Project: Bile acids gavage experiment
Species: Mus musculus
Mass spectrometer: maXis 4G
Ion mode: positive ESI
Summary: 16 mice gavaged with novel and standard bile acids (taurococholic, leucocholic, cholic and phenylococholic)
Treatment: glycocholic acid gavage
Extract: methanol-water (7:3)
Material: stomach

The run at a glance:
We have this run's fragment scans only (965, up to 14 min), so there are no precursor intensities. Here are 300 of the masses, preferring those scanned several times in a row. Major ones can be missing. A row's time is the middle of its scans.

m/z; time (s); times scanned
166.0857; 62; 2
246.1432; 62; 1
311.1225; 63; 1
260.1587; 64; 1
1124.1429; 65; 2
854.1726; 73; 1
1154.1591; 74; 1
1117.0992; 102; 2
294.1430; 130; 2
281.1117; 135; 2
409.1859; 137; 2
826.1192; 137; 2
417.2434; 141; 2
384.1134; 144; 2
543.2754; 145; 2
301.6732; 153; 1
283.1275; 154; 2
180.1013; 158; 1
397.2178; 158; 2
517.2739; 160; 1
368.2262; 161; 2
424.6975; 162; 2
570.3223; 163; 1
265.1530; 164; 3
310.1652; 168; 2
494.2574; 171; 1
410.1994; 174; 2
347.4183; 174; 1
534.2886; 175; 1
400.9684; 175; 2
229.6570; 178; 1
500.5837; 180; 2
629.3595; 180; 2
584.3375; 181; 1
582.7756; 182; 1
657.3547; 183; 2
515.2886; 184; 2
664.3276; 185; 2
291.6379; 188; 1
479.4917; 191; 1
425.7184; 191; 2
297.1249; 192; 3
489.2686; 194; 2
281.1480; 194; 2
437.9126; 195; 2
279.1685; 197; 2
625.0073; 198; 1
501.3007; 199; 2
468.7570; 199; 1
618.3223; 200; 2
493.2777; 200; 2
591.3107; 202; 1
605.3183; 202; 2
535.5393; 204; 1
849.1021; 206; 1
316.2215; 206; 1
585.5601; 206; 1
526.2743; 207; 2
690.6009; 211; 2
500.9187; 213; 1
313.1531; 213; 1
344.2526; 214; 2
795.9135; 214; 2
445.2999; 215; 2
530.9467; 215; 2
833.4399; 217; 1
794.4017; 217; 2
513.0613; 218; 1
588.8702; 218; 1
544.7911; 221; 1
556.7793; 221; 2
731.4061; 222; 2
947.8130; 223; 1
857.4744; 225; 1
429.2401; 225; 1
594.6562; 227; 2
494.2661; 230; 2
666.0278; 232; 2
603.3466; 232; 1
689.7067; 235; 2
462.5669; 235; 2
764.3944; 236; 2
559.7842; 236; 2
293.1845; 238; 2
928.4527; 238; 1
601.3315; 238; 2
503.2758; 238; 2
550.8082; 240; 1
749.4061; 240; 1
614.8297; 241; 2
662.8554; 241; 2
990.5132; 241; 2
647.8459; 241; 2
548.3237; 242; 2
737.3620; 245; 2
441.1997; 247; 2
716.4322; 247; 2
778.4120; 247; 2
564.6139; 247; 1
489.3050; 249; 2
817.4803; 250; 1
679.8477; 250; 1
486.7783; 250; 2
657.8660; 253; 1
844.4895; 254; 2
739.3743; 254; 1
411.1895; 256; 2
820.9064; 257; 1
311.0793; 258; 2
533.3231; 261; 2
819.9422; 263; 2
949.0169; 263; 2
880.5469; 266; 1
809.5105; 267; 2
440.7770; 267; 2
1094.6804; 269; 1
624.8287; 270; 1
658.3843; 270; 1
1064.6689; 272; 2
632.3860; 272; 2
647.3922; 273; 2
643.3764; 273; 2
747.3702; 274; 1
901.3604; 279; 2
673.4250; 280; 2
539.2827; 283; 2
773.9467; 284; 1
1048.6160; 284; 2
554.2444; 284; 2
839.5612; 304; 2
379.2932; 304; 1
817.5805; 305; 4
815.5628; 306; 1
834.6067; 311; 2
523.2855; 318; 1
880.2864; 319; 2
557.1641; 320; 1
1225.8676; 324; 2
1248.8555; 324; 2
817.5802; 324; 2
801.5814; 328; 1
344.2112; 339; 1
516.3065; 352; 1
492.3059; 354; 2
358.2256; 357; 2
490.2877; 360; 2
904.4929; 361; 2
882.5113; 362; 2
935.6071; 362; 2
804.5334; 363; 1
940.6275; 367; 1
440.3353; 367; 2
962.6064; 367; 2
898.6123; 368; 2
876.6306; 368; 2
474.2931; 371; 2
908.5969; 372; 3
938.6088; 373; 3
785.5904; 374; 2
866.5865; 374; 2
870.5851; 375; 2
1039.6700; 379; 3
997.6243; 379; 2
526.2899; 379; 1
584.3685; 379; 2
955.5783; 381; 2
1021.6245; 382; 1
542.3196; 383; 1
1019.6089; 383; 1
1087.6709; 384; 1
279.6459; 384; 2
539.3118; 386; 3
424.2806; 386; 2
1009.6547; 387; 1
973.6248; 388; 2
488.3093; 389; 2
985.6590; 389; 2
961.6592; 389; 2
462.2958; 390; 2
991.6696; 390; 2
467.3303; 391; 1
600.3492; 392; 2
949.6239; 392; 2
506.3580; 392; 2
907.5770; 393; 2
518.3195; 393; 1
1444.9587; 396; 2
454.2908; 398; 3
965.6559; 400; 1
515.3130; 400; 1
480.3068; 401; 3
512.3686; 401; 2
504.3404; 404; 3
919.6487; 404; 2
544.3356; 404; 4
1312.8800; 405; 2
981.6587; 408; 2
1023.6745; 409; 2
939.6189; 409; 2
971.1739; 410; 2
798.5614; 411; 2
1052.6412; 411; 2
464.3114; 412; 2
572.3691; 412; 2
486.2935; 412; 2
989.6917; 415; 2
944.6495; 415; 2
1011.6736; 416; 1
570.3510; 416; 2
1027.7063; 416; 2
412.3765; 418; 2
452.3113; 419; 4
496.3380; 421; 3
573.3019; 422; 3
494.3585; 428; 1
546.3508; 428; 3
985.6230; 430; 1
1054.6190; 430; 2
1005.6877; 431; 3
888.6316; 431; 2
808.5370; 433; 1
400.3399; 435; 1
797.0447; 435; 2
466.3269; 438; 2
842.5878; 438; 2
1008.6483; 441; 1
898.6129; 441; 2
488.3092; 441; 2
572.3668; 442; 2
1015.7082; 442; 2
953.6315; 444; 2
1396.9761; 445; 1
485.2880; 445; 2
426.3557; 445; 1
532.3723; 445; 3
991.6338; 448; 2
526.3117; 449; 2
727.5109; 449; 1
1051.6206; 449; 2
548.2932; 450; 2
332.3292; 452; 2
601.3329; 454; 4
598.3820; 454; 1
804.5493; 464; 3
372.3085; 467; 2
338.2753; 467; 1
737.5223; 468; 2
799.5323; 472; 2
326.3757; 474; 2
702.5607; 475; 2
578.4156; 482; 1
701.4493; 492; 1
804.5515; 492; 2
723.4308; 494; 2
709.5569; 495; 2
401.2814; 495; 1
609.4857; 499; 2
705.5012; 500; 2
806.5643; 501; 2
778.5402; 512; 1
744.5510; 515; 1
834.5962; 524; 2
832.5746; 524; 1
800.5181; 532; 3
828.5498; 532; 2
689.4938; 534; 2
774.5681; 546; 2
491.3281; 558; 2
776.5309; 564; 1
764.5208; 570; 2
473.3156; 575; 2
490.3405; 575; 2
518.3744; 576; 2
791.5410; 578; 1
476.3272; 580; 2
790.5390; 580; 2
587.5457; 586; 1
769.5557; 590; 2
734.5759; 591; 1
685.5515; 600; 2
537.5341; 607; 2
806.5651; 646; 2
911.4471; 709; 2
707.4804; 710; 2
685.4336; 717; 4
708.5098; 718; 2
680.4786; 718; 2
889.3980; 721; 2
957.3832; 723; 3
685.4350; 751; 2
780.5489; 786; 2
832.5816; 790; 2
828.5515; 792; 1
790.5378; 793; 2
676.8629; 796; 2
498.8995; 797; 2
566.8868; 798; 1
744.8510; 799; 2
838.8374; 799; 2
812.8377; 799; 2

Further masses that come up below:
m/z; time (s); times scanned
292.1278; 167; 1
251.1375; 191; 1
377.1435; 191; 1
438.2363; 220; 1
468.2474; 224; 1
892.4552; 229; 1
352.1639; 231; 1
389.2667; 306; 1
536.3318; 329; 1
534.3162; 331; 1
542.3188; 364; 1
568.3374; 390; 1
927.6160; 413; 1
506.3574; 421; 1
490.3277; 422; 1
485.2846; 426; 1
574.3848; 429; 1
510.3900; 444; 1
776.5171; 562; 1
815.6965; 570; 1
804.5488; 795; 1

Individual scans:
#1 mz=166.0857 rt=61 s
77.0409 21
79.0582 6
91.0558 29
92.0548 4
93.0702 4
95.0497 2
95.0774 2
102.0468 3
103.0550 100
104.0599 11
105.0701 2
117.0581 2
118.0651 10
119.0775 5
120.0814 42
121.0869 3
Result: Level 2: Phenylalanine | C9H11NO2 | [M+H]+ | NC(Cc1ccccc1)C(=O)O. (Organic acids and derivatives > Carboxylic acids and derivatives).
Peak formulas, by exact mass: 93.0702: C7H9+ from *Cc1ccccc1 | 103.0550: C8H7+ loss of CH5NO2 | 118.0651: C8H8N+ loss of CH4O2 | 120.0814: C8H10N+ phenylalanine immonium

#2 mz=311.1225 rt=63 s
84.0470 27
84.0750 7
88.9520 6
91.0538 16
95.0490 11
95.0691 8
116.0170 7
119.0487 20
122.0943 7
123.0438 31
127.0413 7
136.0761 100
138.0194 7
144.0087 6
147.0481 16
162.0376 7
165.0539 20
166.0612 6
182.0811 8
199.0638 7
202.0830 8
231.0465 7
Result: Likely Glutamyltyrosine, NC(CCC(=O)NC(Cc1ccc(O)cc1)C(=O)O)C(=O)O (C14H18N2O6, [M+H]+). (p = 0.87). Class: Carboxylic acids and derivatives.
Possible structures for C14H18N2O6 [M+H]+ (probability): 0.87 Glutamyltyrosine, NC(CCC(=O)NC(Cc1ccc(O)cc1)C(=O)O)C(=O)O | 0.13 not listed
Peak formulas, by exact mass: 91.0538: C7H7+ benzyl/tropylium | 95.0490: C6H7O+ from *c1ccc(O)cc1 | 119.0487: C8H7O+ | 123.0438: C7H7O2+ | 136.0761: C8H10NO+ tyrosine immonium | 138.0194: C6H4NO3+ | 165.0539: C9H9O3+ from *C(Cc1ccc(O)cc1)C(=O)O | 182.0811: C9H12NO3+ from *NC(Cc1ccc(O)cc1)C(=O)O

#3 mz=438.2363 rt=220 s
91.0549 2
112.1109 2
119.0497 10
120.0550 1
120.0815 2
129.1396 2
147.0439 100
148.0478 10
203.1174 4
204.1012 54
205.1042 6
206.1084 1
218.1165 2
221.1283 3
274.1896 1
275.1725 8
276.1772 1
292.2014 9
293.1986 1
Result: [M+H]+ of C25H31N3O4. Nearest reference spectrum Dicoumaroyl Spermidine, O=C(C=Cc1ccc(O)cc1)NCCCCNCCCNC(=O)C=Cc1ccc(O)cc1; the fit is partial, so an isomer is as likely.
Peak formulas, by exact mass: 119.0497: C8H7O+ | 129.1396: C7H17N2+ | 147.0439: C9H7O2+ | 203.1174: C12H15N2O+ | 204.1012: C12H14NO2+ | 221.1283: C12H17N2O2+ | 292.2014: C16H26N3O2+

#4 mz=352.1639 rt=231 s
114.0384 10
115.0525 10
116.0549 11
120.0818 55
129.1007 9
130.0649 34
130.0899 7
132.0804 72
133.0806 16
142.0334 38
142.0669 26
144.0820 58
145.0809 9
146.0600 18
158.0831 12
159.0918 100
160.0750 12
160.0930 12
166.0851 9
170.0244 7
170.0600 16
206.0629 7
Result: Formula C20H21N3O3, ion [M+H]+. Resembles Trp-Phe (c12ccccc1c(CC(N)C(=O)NC(Cc1ccccc1)C(=O)O)c[nH]2) but not peak for peak; possibly an isomer.
Peak formulas, by exact mass: 120.0818: C8H10N+ | 130.0649: C9H8N+ | 132.0804: C9H10N+ | 144.0820: C10H10N+ | 146.0600: C9H8NO+ | 159.0918: C10H11N2+ | 170.0600: C11H8NO+

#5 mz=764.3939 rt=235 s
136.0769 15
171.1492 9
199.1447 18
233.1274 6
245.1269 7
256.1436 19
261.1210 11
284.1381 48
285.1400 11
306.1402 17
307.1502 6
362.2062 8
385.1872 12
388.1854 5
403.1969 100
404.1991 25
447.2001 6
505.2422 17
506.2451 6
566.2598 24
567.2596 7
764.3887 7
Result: Likely CC(C)C(N)C(=O)NC(C(=O)NC(Cc1ccc(O)cc1)C(=O)N1CCCC1C(=O)NC(Cc1c[nH]c2ccccc12)C(=O)NC(C(=O)O)C(C)O)C(C)C or a close isomer (C39H53N7O9, [M+H]+). (p = 0.72).
Peak formulas, by exact mass: 136.0769: C8H10NO+ | 171.1492: C9H19N2O+ | 199.1447: C10H19N2O2+ | 306.1402: C10H20N5O6+

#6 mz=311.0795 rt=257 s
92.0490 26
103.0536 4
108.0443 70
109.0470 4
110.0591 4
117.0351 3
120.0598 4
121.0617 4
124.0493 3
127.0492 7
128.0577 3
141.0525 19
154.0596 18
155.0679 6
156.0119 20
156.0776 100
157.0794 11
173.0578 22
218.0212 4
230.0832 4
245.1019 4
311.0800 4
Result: Likely Sulfadimethoxine, COc1cc(NS(=O)(=O)c2ccc(N)cc2)nc(OC)n1 (C12H14N4O4S, [M+H]+). (p = 0.76). Class: Benzene and substituted derivatives.
Possible structures for C12H14N4O4S [M+H]+ (probability): 0.76 Sulfadimethoxine, COc1cc(NS(=O)(=O)c2ccc(N)cc2)nc(OC)n1 | 0.09 sulphamoprine, COc1cc(OC)nc(NS(=O)(=O)c2ccc(N)cc2)n1 | 0.05 Sulfadoxine, COc1ncnc(NS(=O)(=O)c2ccc(N)cc2)c1OC | 0.10 not listed
Peak formulas, by exact mass: 92.0490: C6H6N+ from *c1ccc(N)cc1 | 108.0443: C6H6NO+ | 121.0617: C3H9N2O3+ | 141.0525: C5H7N3O2+• | 156.0119: C6H6NO2S+ from *S(=O)(=O)c1ccc(N)cc1 | 156.0776: C6H10N3O2+ from *Nc1cc(OC)nc(OC)n1 | 173.0578: C9H7N3O+• | 311.0800: precursor

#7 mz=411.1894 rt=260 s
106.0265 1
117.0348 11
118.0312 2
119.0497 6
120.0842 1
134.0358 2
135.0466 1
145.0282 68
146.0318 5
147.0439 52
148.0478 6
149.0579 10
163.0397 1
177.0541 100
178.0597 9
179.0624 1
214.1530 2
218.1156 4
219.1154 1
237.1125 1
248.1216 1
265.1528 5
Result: Likely COc1cc(C=CC(=O)NCCCCNC(=O)C=Cc2ccc(O)cc2)ccc1O (C23H26N2O5, [M+H]+). (p = 0.79). Class: Cinnamic acids and derivatives.
Possible structures for C23H26N2O5 [M+H]+ (probability): 0.79 COc1cc(C=CC(=O)NCCCCNC(=O)C=Cc2ccc(O)cc2)ccc1O | 0.21 not listed
Peak formulas, by exact mass: 117.0348: C8H5O+ | 119.0497: C8H7O+ from *C=Cc1ccc(O)cc1 | 145.0282: C9H5O2+ | 147.0439: C9H7O2+ coumaroyl acylium | 177.0541: C10H9O3+ feruloyl acylium

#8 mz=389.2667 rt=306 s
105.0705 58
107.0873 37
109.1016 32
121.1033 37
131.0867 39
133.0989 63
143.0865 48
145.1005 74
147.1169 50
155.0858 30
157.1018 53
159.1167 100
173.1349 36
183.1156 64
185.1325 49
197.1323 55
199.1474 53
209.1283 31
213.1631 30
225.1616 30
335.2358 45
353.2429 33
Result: [M+H-H2O]+ of C24H38O5; a weak lead is 7-Ketodeoxycholic acid, CC(CCC(=O)O)C1CCC2C3C(=O)CC4CC(O)CCC4(C)C3CC(O)C12C or something close to it. (p = 0.64).
Possible structures (probability): 0.21 7-Ketodeoxycholic acid, CC(CCC(=O)O)C1CCC2C3C(=O)CC4CC(O)CCC4(C)C3CC(O)C12C as [M+H-H2O]+ | 0.04 CC(CCC(=O)O)C1CCC2C3=CCC4CC(O)CCC4(C)C3=CC(O)C21C as [M+H]+ | 0.75 not listed
Peak formulas, by exact mass: 105.0705: C8H9+ | 109.1016: C8H13+ | 131.0867: C10H11+ | 143.0865: C11H11+ | 145.1005: C11H13+ | 147.1169: C11H15+ | 155.0858: C12H11+ | 157.1018: C12H13+ | 159.1167: C12H15+ | 185.1325: C14H17+ | 197.1323: C15H17+ | 199.1474: C15H19+ | 213.1631: C16H21+ | 335.2358: C24H31O+ loss of 3 H2O

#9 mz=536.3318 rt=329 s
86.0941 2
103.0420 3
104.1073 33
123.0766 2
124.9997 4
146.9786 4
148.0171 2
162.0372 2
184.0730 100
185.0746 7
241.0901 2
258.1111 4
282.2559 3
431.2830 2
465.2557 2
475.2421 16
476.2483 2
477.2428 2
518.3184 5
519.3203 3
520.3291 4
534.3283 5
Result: Probably PC 18:1, C26H50NO8P, as [M+H]+. (p = 0.85).
Peak formulas, by exact mass: 104.1073: C5H14NO+ | 124.9997: C2H6O4P+ | 184.0730: C5H15NO4P+

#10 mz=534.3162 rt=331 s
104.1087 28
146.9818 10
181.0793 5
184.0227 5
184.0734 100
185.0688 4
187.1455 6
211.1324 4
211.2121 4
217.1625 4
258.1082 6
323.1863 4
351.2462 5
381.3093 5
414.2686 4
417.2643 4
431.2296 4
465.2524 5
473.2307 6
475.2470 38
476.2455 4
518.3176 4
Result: Probably PC 18:2, C26H48NO8P, as [M+H]+. A better scan would help confirm this. (p = 0.80).
Peak formulas, by exact mass: 184.0734: C5H15NO4P+ | 323.1863: C18H27O5+ | 475.2470: C23H40O8P+ loss of C3H9N

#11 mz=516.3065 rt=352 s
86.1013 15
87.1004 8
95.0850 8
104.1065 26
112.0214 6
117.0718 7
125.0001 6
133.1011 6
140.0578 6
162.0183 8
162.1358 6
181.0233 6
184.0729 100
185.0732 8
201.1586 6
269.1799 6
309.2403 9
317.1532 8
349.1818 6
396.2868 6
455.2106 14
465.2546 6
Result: Level 3: LPC 18:4 | C26H46NO7P | [M+H]+.
Peak formulas, by exact mass: 95.0850: C7H11+ | 104.1065: C5H14NO+ | 125.0001: C2H6O4P+ | 133.1011: C10H13+ | 184.0729: C5H15NO4P+ | 317.1532: C15H26O5P+ | 396.2868: C19H43NO5P+

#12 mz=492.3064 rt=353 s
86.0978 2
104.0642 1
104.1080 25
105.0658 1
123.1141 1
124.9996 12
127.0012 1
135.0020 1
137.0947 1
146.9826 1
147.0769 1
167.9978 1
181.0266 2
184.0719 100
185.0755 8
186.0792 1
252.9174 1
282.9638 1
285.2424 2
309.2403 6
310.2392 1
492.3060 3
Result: Fragments are those of a lysophosphatidylcholine. Mass fits LPC 16:2, C24H46NO7P, as [M+H]+.
Peak formulas, by exact mass: 104.1080: C5H14NO+ | 124.9996: C2H6O4P+ | 492.3060: precursor

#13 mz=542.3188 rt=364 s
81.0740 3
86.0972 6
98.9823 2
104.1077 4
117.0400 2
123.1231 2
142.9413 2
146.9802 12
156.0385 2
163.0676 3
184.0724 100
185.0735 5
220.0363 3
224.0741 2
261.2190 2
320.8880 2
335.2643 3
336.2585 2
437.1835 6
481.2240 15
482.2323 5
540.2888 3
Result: A weak lead: LPC 20:5, C28H48NO7P, [M+H]+. (p = 0.67).
Peak formulas, by exact mass: 86.0972: C5H12N+ | 184.0724: C5H15NO4P+

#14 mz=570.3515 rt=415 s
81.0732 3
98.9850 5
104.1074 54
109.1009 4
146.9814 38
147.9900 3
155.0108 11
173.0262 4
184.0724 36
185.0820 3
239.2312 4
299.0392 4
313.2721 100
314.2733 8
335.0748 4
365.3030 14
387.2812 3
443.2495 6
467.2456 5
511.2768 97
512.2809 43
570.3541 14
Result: A weak lead: LPC 20:2, C28H54NO7P, [M+Na]+. (p = 0.50).
Peak formulas, by exact mass: 104.1074: C5H14NO+ | 146.9814: C2H5NaO4P+ | 313.2721: C19H37O3+ | 365.3030: C21H42NaO3+ | 570.3541: precursor

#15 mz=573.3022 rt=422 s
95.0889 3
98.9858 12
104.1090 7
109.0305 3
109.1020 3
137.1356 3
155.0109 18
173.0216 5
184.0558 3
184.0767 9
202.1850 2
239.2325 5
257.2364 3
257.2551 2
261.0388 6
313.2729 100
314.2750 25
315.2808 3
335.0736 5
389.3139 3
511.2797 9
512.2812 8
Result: Probably LPI 16:0, C25H49O12P, as [M+H]+. (p = 0.86).
Peak formulas, by exact mass: 155.0109: C3H8O5P+ | 173.0216: C3H10O6P+ | 313.2729: C19H37O3+ | 335.0736: C9H20O11P+

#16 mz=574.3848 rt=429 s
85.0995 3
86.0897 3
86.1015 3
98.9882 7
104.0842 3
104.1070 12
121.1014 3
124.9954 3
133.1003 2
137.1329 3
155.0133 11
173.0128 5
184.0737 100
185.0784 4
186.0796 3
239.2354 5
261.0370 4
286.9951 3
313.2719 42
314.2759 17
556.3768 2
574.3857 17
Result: LPC 22:3, C30H56NO7P, [M+H]+; lysophosphatidylcholine by its class-specific fragments.
Peak formulas, by exact mass: 104.1070: C5H14NO+ | 184.0737: C5H15NO4P+ | 574.3857: precursor

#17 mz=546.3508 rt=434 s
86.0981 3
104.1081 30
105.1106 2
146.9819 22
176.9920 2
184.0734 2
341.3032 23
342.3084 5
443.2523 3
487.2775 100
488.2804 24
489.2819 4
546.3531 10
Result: C26H54NO7P, seen as [M+Na]+: LPC 18:0.
Peak formulas, by exact mass: 104.1081: C5H14NO+ | 146.9819: C2H5NaO4P+ | 487.2775: C23H45NaO7P+ loss of C3H9N | 546.3531: precursor

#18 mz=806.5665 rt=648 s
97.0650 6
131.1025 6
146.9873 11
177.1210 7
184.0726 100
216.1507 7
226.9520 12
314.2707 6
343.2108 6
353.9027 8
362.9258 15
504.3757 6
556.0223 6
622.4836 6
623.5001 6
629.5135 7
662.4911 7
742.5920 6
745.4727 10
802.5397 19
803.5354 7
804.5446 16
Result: Probably PC 38:6, C46H80NO8P, as [M+H]+. (p = 0.76).
Peak formulas, by exact mass: 97.0650: C6H9O+ | 184.0726: C5H15NO4P+ | 314.2707: C18H36NO3+ | 629.5135: C40H69O5+ | 662.4911: C39H69NO5P+

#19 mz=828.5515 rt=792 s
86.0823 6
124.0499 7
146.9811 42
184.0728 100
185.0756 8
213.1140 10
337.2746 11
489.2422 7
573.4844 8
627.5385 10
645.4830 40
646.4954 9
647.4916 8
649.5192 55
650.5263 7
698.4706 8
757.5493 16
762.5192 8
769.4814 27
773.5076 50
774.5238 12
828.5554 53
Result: Probably PC 40:9, C48H78NO8P, as [M+H]+. (p = 0.76).
Peak formulas, by exact mass: 184.0728: C5H15NO4P+ | 213.1140: C11H17O4+ | 337.2746: C21H37O3+ | 489.2422: C27H38O6P+ | 698.4706: C45H65NO3P+ | 762.5192: C47H73NO5P+ | 769.4814: C45H70O8P+ loss of C3H9N | 773.5076: C45H74O8P+ loss of C3H5N | 774.5238: C48H73NO5P+ loss of 3 H2O | 828.5554: precursor

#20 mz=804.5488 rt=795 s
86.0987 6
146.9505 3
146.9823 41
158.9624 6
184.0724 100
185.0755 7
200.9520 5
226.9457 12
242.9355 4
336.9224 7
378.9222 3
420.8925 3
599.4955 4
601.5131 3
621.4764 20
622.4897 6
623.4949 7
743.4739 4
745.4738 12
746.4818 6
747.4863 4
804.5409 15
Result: [M+H]+ of PC 38:7, C46H78NO8P. (p = 0.94).
Peak formulas, by exact mass: 184.0724: C5H15NO4P+ | 746.4818: C42H69NO8P+ loss of C4H10

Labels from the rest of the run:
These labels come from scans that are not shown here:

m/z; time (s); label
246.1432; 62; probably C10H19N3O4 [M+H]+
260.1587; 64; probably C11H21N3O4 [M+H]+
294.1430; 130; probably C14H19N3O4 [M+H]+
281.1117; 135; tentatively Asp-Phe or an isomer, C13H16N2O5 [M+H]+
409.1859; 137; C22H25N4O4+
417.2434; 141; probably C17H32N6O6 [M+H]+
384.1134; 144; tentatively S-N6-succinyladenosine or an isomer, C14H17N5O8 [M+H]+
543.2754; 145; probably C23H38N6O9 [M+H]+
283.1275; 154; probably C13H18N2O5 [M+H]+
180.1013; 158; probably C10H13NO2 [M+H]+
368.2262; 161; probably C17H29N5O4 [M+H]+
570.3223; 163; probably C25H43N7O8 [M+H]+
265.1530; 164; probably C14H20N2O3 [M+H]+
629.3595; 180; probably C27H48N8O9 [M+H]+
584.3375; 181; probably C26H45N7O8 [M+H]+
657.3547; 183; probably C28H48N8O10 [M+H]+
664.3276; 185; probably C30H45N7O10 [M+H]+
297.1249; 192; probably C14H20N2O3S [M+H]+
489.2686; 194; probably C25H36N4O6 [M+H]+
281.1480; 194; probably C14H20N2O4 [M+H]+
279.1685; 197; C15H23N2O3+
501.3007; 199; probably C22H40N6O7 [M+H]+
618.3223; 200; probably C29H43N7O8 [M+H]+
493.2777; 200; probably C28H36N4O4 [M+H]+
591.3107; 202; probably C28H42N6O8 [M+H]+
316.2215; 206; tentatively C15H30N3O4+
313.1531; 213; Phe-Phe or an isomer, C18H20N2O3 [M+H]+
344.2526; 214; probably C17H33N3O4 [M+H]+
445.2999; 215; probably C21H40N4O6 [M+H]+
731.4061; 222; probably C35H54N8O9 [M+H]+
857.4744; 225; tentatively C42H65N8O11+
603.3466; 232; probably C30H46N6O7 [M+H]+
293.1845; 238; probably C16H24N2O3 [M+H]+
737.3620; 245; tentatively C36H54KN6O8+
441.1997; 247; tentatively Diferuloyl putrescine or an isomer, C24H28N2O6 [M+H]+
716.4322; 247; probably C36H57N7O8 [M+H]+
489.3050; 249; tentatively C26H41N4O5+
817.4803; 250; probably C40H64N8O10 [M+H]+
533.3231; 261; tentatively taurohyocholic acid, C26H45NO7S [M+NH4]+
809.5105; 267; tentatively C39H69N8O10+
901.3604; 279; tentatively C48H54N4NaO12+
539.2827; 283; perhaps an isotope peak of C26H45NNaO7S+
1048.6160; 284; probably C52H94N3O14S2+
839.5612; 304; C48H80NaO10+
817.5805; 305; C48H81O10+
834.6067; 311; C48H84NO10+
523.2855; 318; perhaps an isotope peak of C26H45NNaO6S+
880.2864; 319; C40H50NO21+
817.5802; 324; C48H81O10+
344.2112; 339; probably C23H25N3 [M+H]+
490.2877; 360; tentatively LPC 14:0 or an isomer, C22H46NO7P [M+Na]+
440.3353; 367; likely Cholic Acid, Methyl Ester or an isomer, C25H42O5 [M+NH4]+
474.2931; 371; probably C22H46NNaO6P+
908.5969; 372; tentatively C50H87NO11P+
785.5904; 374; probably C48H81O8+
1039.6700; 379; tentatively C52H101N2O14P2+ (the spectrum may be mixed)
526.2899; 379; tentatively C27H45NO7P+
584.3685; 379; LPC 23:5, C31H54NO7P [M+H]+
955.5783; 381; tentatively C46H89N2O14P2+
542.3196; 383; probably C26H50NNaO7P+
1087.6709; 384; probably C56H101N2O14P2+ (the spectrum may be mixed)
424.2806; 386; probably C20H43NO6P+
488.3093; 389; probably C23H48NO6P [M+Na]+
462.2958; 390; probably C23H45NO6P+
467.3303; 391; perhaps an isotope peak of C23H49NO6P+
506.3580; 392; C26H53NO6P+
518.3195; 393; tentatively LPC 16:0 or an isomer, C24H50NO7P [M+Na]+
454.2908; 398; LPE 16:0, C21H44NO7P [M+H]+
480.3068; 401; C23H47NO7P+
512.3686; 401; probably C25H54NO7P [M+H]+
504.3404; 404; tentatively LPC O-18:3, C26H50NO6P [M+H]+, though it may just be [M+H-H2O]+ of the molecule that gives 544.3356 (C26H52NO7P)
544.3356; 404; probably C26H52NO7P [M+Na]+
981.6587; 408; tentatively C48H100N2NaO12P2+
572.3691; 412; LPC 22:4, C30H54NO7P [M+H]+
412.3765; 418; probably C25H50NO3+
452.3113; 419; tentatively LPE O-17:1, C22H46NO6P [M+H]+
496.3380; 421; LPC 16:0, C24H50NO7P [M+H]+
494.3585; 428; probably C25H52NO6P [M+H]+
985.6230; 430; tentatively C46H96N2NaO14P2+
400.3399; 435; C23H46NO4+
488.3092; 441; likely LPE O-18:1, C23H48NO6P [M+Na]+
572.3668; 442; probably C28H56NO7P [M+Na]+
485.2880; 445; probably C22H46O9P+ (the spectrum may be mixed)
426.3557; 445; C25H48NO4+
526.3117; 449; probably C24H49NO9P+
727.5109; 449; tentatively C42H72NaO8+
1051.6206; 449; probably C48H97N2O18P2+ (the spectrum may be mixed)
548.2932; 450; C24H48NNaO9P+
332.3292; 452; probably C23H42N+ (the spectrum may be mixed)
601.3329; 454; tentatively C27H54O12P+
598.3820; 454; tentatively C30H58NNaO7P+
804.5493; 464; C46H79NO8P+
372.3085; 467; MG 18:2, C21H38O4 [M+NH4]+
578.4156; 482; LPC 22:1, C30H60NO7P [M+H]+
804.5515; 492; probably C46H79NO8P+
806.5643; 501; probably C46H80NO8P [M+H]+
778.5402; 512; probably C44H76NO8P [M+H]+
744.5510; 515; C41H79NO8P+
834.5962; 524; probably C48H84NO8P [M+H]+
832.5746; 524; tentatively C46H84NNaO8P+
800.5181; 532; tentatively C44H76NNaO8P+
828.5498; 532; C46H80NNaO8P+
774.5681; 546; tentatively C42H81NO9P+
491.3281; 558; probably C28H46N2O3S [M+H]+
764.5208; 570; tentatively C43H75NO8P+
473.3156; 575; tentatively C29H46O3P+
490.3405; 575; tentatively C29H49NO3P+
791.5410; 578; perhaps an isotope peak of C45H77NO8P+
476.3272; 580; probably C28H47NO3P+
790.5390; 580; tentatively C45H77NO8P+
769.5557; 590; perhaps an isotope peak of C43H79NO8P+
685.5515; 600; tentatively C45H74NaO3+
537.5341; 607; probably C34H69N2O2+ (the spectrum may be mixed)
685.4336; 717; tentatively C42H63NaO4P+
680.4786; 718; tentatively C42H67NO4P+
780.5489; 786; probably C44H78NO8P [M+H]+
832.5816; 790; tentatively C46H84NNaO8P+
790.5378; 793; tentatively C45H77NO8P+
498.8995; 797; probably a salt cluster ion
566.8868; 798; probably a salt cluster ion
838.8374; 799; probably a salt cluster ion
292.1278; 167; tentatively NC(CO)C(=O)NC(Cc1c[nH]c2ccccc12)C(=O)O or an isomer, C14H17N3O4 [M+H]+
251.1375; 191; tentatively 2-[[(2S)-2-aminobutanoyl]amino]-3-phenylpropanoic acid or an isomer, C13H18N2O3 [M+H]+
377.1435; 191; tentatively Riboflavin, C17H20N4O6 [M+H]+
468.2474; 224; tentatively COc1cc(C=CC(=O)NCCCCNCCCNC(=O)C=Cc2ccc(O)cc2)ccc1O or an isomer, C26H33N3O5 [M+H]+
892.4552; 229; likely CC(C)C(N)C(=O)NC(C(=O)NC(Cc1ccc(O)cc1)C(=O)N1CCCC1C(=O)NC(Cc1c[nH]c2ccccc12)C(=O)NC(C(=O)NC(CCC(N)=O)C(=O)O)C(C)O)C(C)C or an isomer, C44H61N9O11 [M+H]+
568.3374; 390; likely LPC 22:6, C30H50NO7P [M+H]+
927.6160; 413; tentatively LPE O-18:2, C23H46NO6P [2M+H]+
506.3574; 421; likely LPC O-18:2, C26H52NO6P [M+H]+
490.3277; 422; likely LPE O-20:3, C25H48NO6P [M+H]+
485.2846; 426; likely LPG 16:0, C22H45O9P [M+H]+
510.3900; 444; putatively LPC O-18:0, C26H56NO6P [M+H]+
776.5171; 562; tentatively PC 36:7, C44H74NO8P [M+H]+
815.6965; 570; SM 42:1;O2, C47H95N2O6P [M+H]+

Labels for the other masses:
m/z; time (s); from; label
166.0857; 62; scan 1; putatively Phenylalanine, C9H11NO2 [M+H]+
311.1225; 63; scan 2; likely Glutamyltyrosine, C14H18N2O6 [M+H]+
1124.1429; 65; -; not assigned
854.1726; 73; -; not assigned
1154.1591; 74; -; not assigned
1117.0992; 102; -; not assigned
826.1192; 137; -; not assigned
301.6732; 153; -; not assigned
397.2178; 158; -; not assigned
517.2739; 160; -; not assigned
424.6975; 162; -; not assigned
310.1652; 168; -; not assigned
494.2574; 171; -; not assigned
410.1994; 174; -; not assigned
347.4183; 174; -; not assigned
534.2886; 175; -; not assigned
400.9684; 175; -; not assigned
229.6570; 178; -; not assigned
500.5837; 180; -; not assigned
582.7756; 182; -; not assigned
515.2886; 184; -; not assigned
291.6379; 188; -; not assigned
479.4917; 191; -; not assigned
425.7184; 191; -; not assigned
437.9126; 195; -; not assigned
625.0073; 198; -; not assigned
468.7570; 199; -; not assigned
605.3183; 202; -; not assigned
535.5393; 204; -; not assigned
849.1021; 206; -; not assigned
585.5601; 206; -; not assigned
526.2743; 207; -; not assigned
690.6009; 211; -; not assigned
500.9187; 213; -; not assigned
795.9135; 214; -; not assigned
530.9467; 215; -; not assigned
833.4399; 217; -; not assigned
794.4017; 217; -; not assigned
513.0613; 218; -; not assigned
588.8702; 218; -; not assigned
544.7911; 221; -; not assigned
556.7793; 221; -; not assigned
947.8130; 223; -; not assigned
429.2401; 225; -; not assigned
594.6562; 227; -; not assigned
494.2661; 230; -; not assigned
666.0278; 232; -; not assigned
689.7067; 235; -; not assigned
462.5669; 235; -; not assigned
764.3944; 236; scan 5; likely CC(C)C(N)C(=O)NC(C(=O)NC(Cc1ccc(O)cc1)C(=O)N1CCCC1C(=O)NC(Cc1c[nH]c2ccccc12)C(=O)NC(C(=O)O)C(C)O)C(C)C or an isomer, C39H53N7O9 [M+H]+
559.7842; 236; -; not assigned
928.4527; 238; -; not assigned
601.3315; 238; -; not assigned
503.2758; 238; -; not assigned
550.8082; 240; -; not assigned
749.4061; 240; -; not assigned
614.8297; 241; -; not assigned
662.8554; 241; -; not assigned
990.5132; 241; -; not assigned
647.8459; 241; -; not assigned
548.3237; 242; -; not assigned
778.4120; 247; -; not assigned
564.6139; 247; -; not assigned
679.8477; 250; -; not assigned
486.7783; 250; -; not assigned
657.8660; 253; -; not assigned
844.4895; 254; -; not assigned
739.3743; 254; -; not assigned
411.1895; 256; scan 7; likely COc1cc(C=CC(=O)NCCCCNC(=O)C=Cc2ccc(O)cc2)ccc1O, C23H26N2O5 [M+H]+
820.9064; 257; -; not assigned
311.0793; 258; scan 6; likely Sulfadimethoxine, C12H14N4O4S [M+H]+, often an added standard
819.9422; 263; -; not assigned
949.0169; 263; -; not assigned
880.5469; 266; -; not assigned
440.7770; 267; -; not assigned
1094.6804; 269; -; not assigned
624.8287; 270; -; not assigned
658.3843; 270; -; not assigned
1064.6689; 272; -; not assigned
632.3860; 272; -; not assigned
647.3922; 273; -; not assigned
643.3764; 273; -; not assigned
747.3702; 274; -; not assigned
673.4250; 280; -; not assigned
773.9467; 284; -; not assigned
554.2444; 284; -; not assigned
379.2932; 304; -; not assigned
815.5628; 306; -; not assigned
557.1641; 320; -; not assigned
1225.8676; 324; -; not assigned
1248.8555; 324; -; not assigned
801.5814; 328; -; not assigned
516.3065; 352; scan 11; LPC 18:4, C26H46NO7P [M+H]+
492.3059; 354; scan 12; LPC 16:2, C24H46NO7P [M+H]+
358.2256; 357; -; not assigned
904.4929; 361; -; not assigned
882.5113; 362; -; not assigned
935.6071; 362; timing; probably [2M+H]+ of the molecule that gives 490.2877 (tentatively LPC 14:0 or an isomer)
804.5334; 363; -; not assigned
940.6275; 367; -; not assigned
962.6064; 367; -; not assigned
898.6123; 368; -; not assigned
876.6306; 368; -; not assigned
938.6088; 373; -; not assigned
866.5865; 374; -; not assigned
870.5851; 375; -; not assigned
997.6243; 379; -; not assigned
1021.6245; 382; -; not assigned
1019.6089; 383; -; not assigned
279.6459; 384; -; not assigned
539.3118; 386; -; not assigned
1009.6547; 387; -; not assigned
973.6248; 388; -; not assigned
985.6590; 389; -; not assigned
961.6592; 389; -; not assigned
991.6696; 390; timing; probably [2M+H]+ of the molecule that gives 518.3195 (tentatively LPC 16:0 or an isomer)
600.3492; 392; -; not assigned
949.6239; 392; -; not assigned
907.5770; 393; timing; probably [2M+H]+ of the molecule that gives 454.2908 (LPE 16:0)
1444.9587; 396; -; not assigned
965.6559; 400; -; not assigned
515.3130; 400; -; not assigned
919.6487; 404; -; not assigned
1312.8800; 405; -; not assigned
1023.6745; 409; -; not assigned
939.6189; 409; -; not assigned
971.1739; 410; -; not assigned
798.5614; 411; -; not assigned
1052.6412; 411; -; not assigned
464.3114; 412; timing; probably [M+H]+ of the molecule that gives 927.6160 (tentatively LPE O-18:2)
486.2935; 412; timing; probably [M+Na]+ of the molecule that gives 927.6160 (tentatively LPE O-18:2)
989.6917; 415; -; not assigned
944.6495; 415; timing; probably [2M+NH4]+ of the molecule that gives 927.6160 (tentatively LPE O-18:2)
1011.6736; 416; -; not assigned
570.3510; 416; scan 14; tentatively LPC 20:2, C28H54NO7P [M+Na]+
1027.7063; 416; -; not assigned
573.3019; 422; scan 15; likely LPI 16:0, C25H49O12P [M+H]+
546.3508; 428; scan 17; putatively LPC 18:0, C26H54NO7P [M+Na]+
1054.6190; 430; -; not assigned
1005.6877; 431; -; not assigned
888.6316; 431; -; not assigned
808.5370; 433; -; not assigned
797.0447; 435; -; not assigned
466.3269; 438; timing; probably [M+H]+ of the molecule that gives 488.3092 (likely LPE O-18:1)
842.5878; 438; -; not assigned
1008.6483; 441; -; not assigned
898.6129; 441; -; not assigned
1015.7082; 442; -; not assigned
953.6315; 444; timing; probably [2M+Na]+ of the molecule that gives 488.3092 (likely LPE O-18:1)
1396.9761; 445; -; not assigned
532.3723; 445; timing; probably [M+Na]+ of the molecule that gives 510.3900 (putatively LPC O-18:0)
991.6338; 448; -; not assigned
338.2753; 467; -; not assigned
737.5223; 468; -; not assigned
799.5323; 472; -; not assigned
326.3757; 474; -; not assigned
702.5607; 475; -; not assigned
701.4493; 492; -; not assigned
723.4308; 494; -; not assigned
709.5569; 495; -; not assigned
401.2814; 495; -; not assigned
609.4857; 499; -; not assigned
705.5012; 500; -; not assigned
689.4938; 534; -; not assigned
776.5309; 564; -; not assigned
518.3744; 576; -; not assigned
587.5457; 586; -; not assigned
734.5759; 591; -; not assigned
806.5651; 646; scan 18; likely PC 38:6, C46H80NO8P [M+H]+
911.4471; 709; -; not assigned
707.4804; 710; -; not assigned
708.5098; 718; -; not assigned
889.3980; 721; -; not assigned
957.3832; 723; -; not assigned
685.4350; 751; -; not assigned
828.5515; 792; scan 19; likely PC 40:9, C48H78NO8P [M+H]+
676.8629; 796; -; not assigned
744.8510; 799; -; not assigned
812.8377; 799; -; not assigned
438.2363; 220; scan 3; tentatively Dicoumaroyl Spermidine or an isomer, C25H31N3O4 [M+H]+
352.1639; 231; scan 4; tentatively Trp-Phe or an isomer, C20H21N3O3 [M+H]+
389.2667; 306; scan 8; tentatively 7-Ketodeoxycholic acid or an isomer, C24H38O5 [M+H-H2O]+
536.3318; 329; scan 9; likely PC 18:1, C26H50NO8P [M+H]+
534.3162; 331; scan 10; likely PC 18:2, C26H48NO8P [M+H]+
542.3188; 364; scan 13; tentatively LPC 20:5, C28H48NO7P [M+H]+
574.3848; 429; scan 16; LPC 22:3, C30H56NO7P [M+H]+
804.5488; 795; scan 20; PC 38:7, C46H78NO8P [M+H]+

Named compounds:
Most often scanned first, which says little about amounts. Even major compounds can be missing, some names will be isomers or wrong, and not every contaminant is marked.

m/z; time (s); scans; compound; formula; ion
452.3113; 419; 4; tentatively LPE O-17:1; C22H46NO6P; [M+H]+
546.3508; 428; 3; putatively LPC 18:0; C26H54NO7P; [M+Na]+
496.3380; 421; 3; LPC 16:0; C24H50NO7P; [M+H]+
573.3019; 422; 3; likely LPI 16:0; C25H49O12P; [M+H]+
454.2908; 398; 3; LPE 16:0; C21H44NO7P; [M+H]+
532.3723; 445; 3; putatively LPC O-18:0; C26H56NO6P; probably [M+Na]+
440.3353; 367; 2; likely Cholic Acid, Methyl Ester or an isomer; C25H42O5; [M+NH4]+
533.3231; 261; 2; tentatively taurohyocholic acid; C26H45NO7S; [M+NH4]+
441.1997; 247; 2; tentatively Diferuloyl putrescine or an isomer; C24H28N2O6; [M+H]+
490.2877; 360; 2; tentatively LPC 14:0 or an isomer; C22H46NO7P; [M+Na]+
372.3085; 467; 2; MG 18:2; C21H38O4; [M+NH4]+
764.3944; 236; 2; likely CC(C)C(N)C(=O)NC(C(=O)NC(Cc1ccc(O)cc1)C(=O)N1CCCC1C(=O)NC(Cc1c[nH]c2ccccc12)C(=O)NC(C(=O)O)C(C)O)C(C)C or an isomer; C39H53N7O9; [M+H]+
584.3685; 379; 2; LPC 23:5; C31H54NO7P; [M+H]+
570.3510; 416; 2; tentatively LPC 20:2; C28H54NO7P; [M+Na]+
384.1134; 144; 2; tentatively S-N6-succinyladenosine or an isomer; C14H17N5O8; [M+H]+
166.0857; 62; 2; putatively Phenylalanine; C9H11NO2; [M+H]+
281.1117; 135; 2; tentatively Asp-Phe or an isomer; C13H16N2O5; [M+H]+
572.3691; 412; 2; LPC 22:4; C30H54NO7P; [M+H]+
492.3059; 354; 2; LPC 16:2; C24H46NO7P; [M+H]+
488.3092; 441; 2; likely LPE O-18:1; C23H48NO6P; [M+Na]+
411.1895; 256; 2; likely COc1cc(C=CC(=O)NCCCCNC(=O)C=Cc2ccc(O)cc2)ccc1O; C23H26N2O5; [M+H]+
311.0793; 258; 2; likely Sulfadimethoxine, often an added standard; C12H14N4O4S; [M+H]+
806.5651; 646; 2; likely PC 38:6; C46H80NO8P; [M+H]+
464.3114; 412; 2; tentatively LPE O-18:2; C23H46NO6P; probably [M+H]+
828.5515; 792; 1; likely PC 40:9; C48H78NO8P; [M+H]+
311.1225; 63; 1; likely Glutamyltyrosine; C14H18N2O6; [M+H]+
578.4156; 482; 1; LPC 22:1; C30H60NO7P; [M+H]+
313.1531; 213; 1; Phe-Phe or an isomer; C18H20N2O3; [M+H]+
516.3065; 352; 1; LPC 18:4; C26H46NO7P; [M+H]+
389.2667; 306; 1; tentatively 7-Ketodeoxycholic acid or an isomer; C24H38O5; [M+H-H2O]+
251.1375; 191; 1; tentatively 2-[[(2S)-2-aminobutanoyl]amino]-3-phenylpropanoic acid or an isomer; C13H18N2O3; [M+H]+
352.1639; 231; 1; tentatively Trp-Phe or an isomer; C20H21N3O3; [M+H]+
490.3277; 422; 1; likely LPE O-20:3; C25H48NO6P; [M+H]+
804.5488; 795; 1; PC 38:7; C46H78NO8P; [M+H]+
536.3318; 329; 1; likely PC 18:1; C26H50NO8P; [M+H]+
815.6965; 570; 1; SM 42:1;O2; C47H95N2O6P; [M+H]+
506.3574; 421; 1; likely LPC O-18:2; C26H52NO6P; [M+H]+
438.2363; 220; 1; tentatively Dicoumaroyl Spermidine or an isomer; C25H31N3O4; [M+H]+
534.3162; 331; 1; likely PC 18:2; C26H48NO8P; [M+H]+
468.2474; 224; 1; tentatively COc1cc(C=CC(=O)NCCCCNCCCNC(=O)C=Cc2ccc(O)cc2)ccc1O or an isomer; C26H33N3O5; [M+H]+
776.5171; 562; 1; tentatively PC 36:7; C44H74NO8P; [M+H]+
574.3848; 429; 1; LPC 22:3; C30H56NO7P; [M+H]+
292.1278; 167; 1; tentatively NC(CO)C(=O)NC(Cc1c[nH]c2ccccc12)C(=O)O or an isomer; C14H17N3O4; [M+H]+
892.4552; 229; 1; likely CC(C)C(N)C(=O)NC(C(=O)NC(Cc1ccc(O)cc1)C(=O)N1CCCC1C(=O)NC(Cc1c[nH]c2ccccc12)C(=O)NC(C(=O)NC(CCC(N)=O)C(=O)O)C(C)O)C(C)C or an isomer; C44H61N9O11; [M+H]+
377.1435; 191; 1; tentatively Riboflavin; C17H20N4O6; [M+H]+
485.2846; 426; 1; likely LPG 16:0; C22H45O9P; [M+H]+
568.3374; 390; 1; likely LPC 22:6; C30H50NO7P; [M+H]+
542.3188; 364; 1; tentatively LPC 20:5; C28H48NO7P; [M+H]+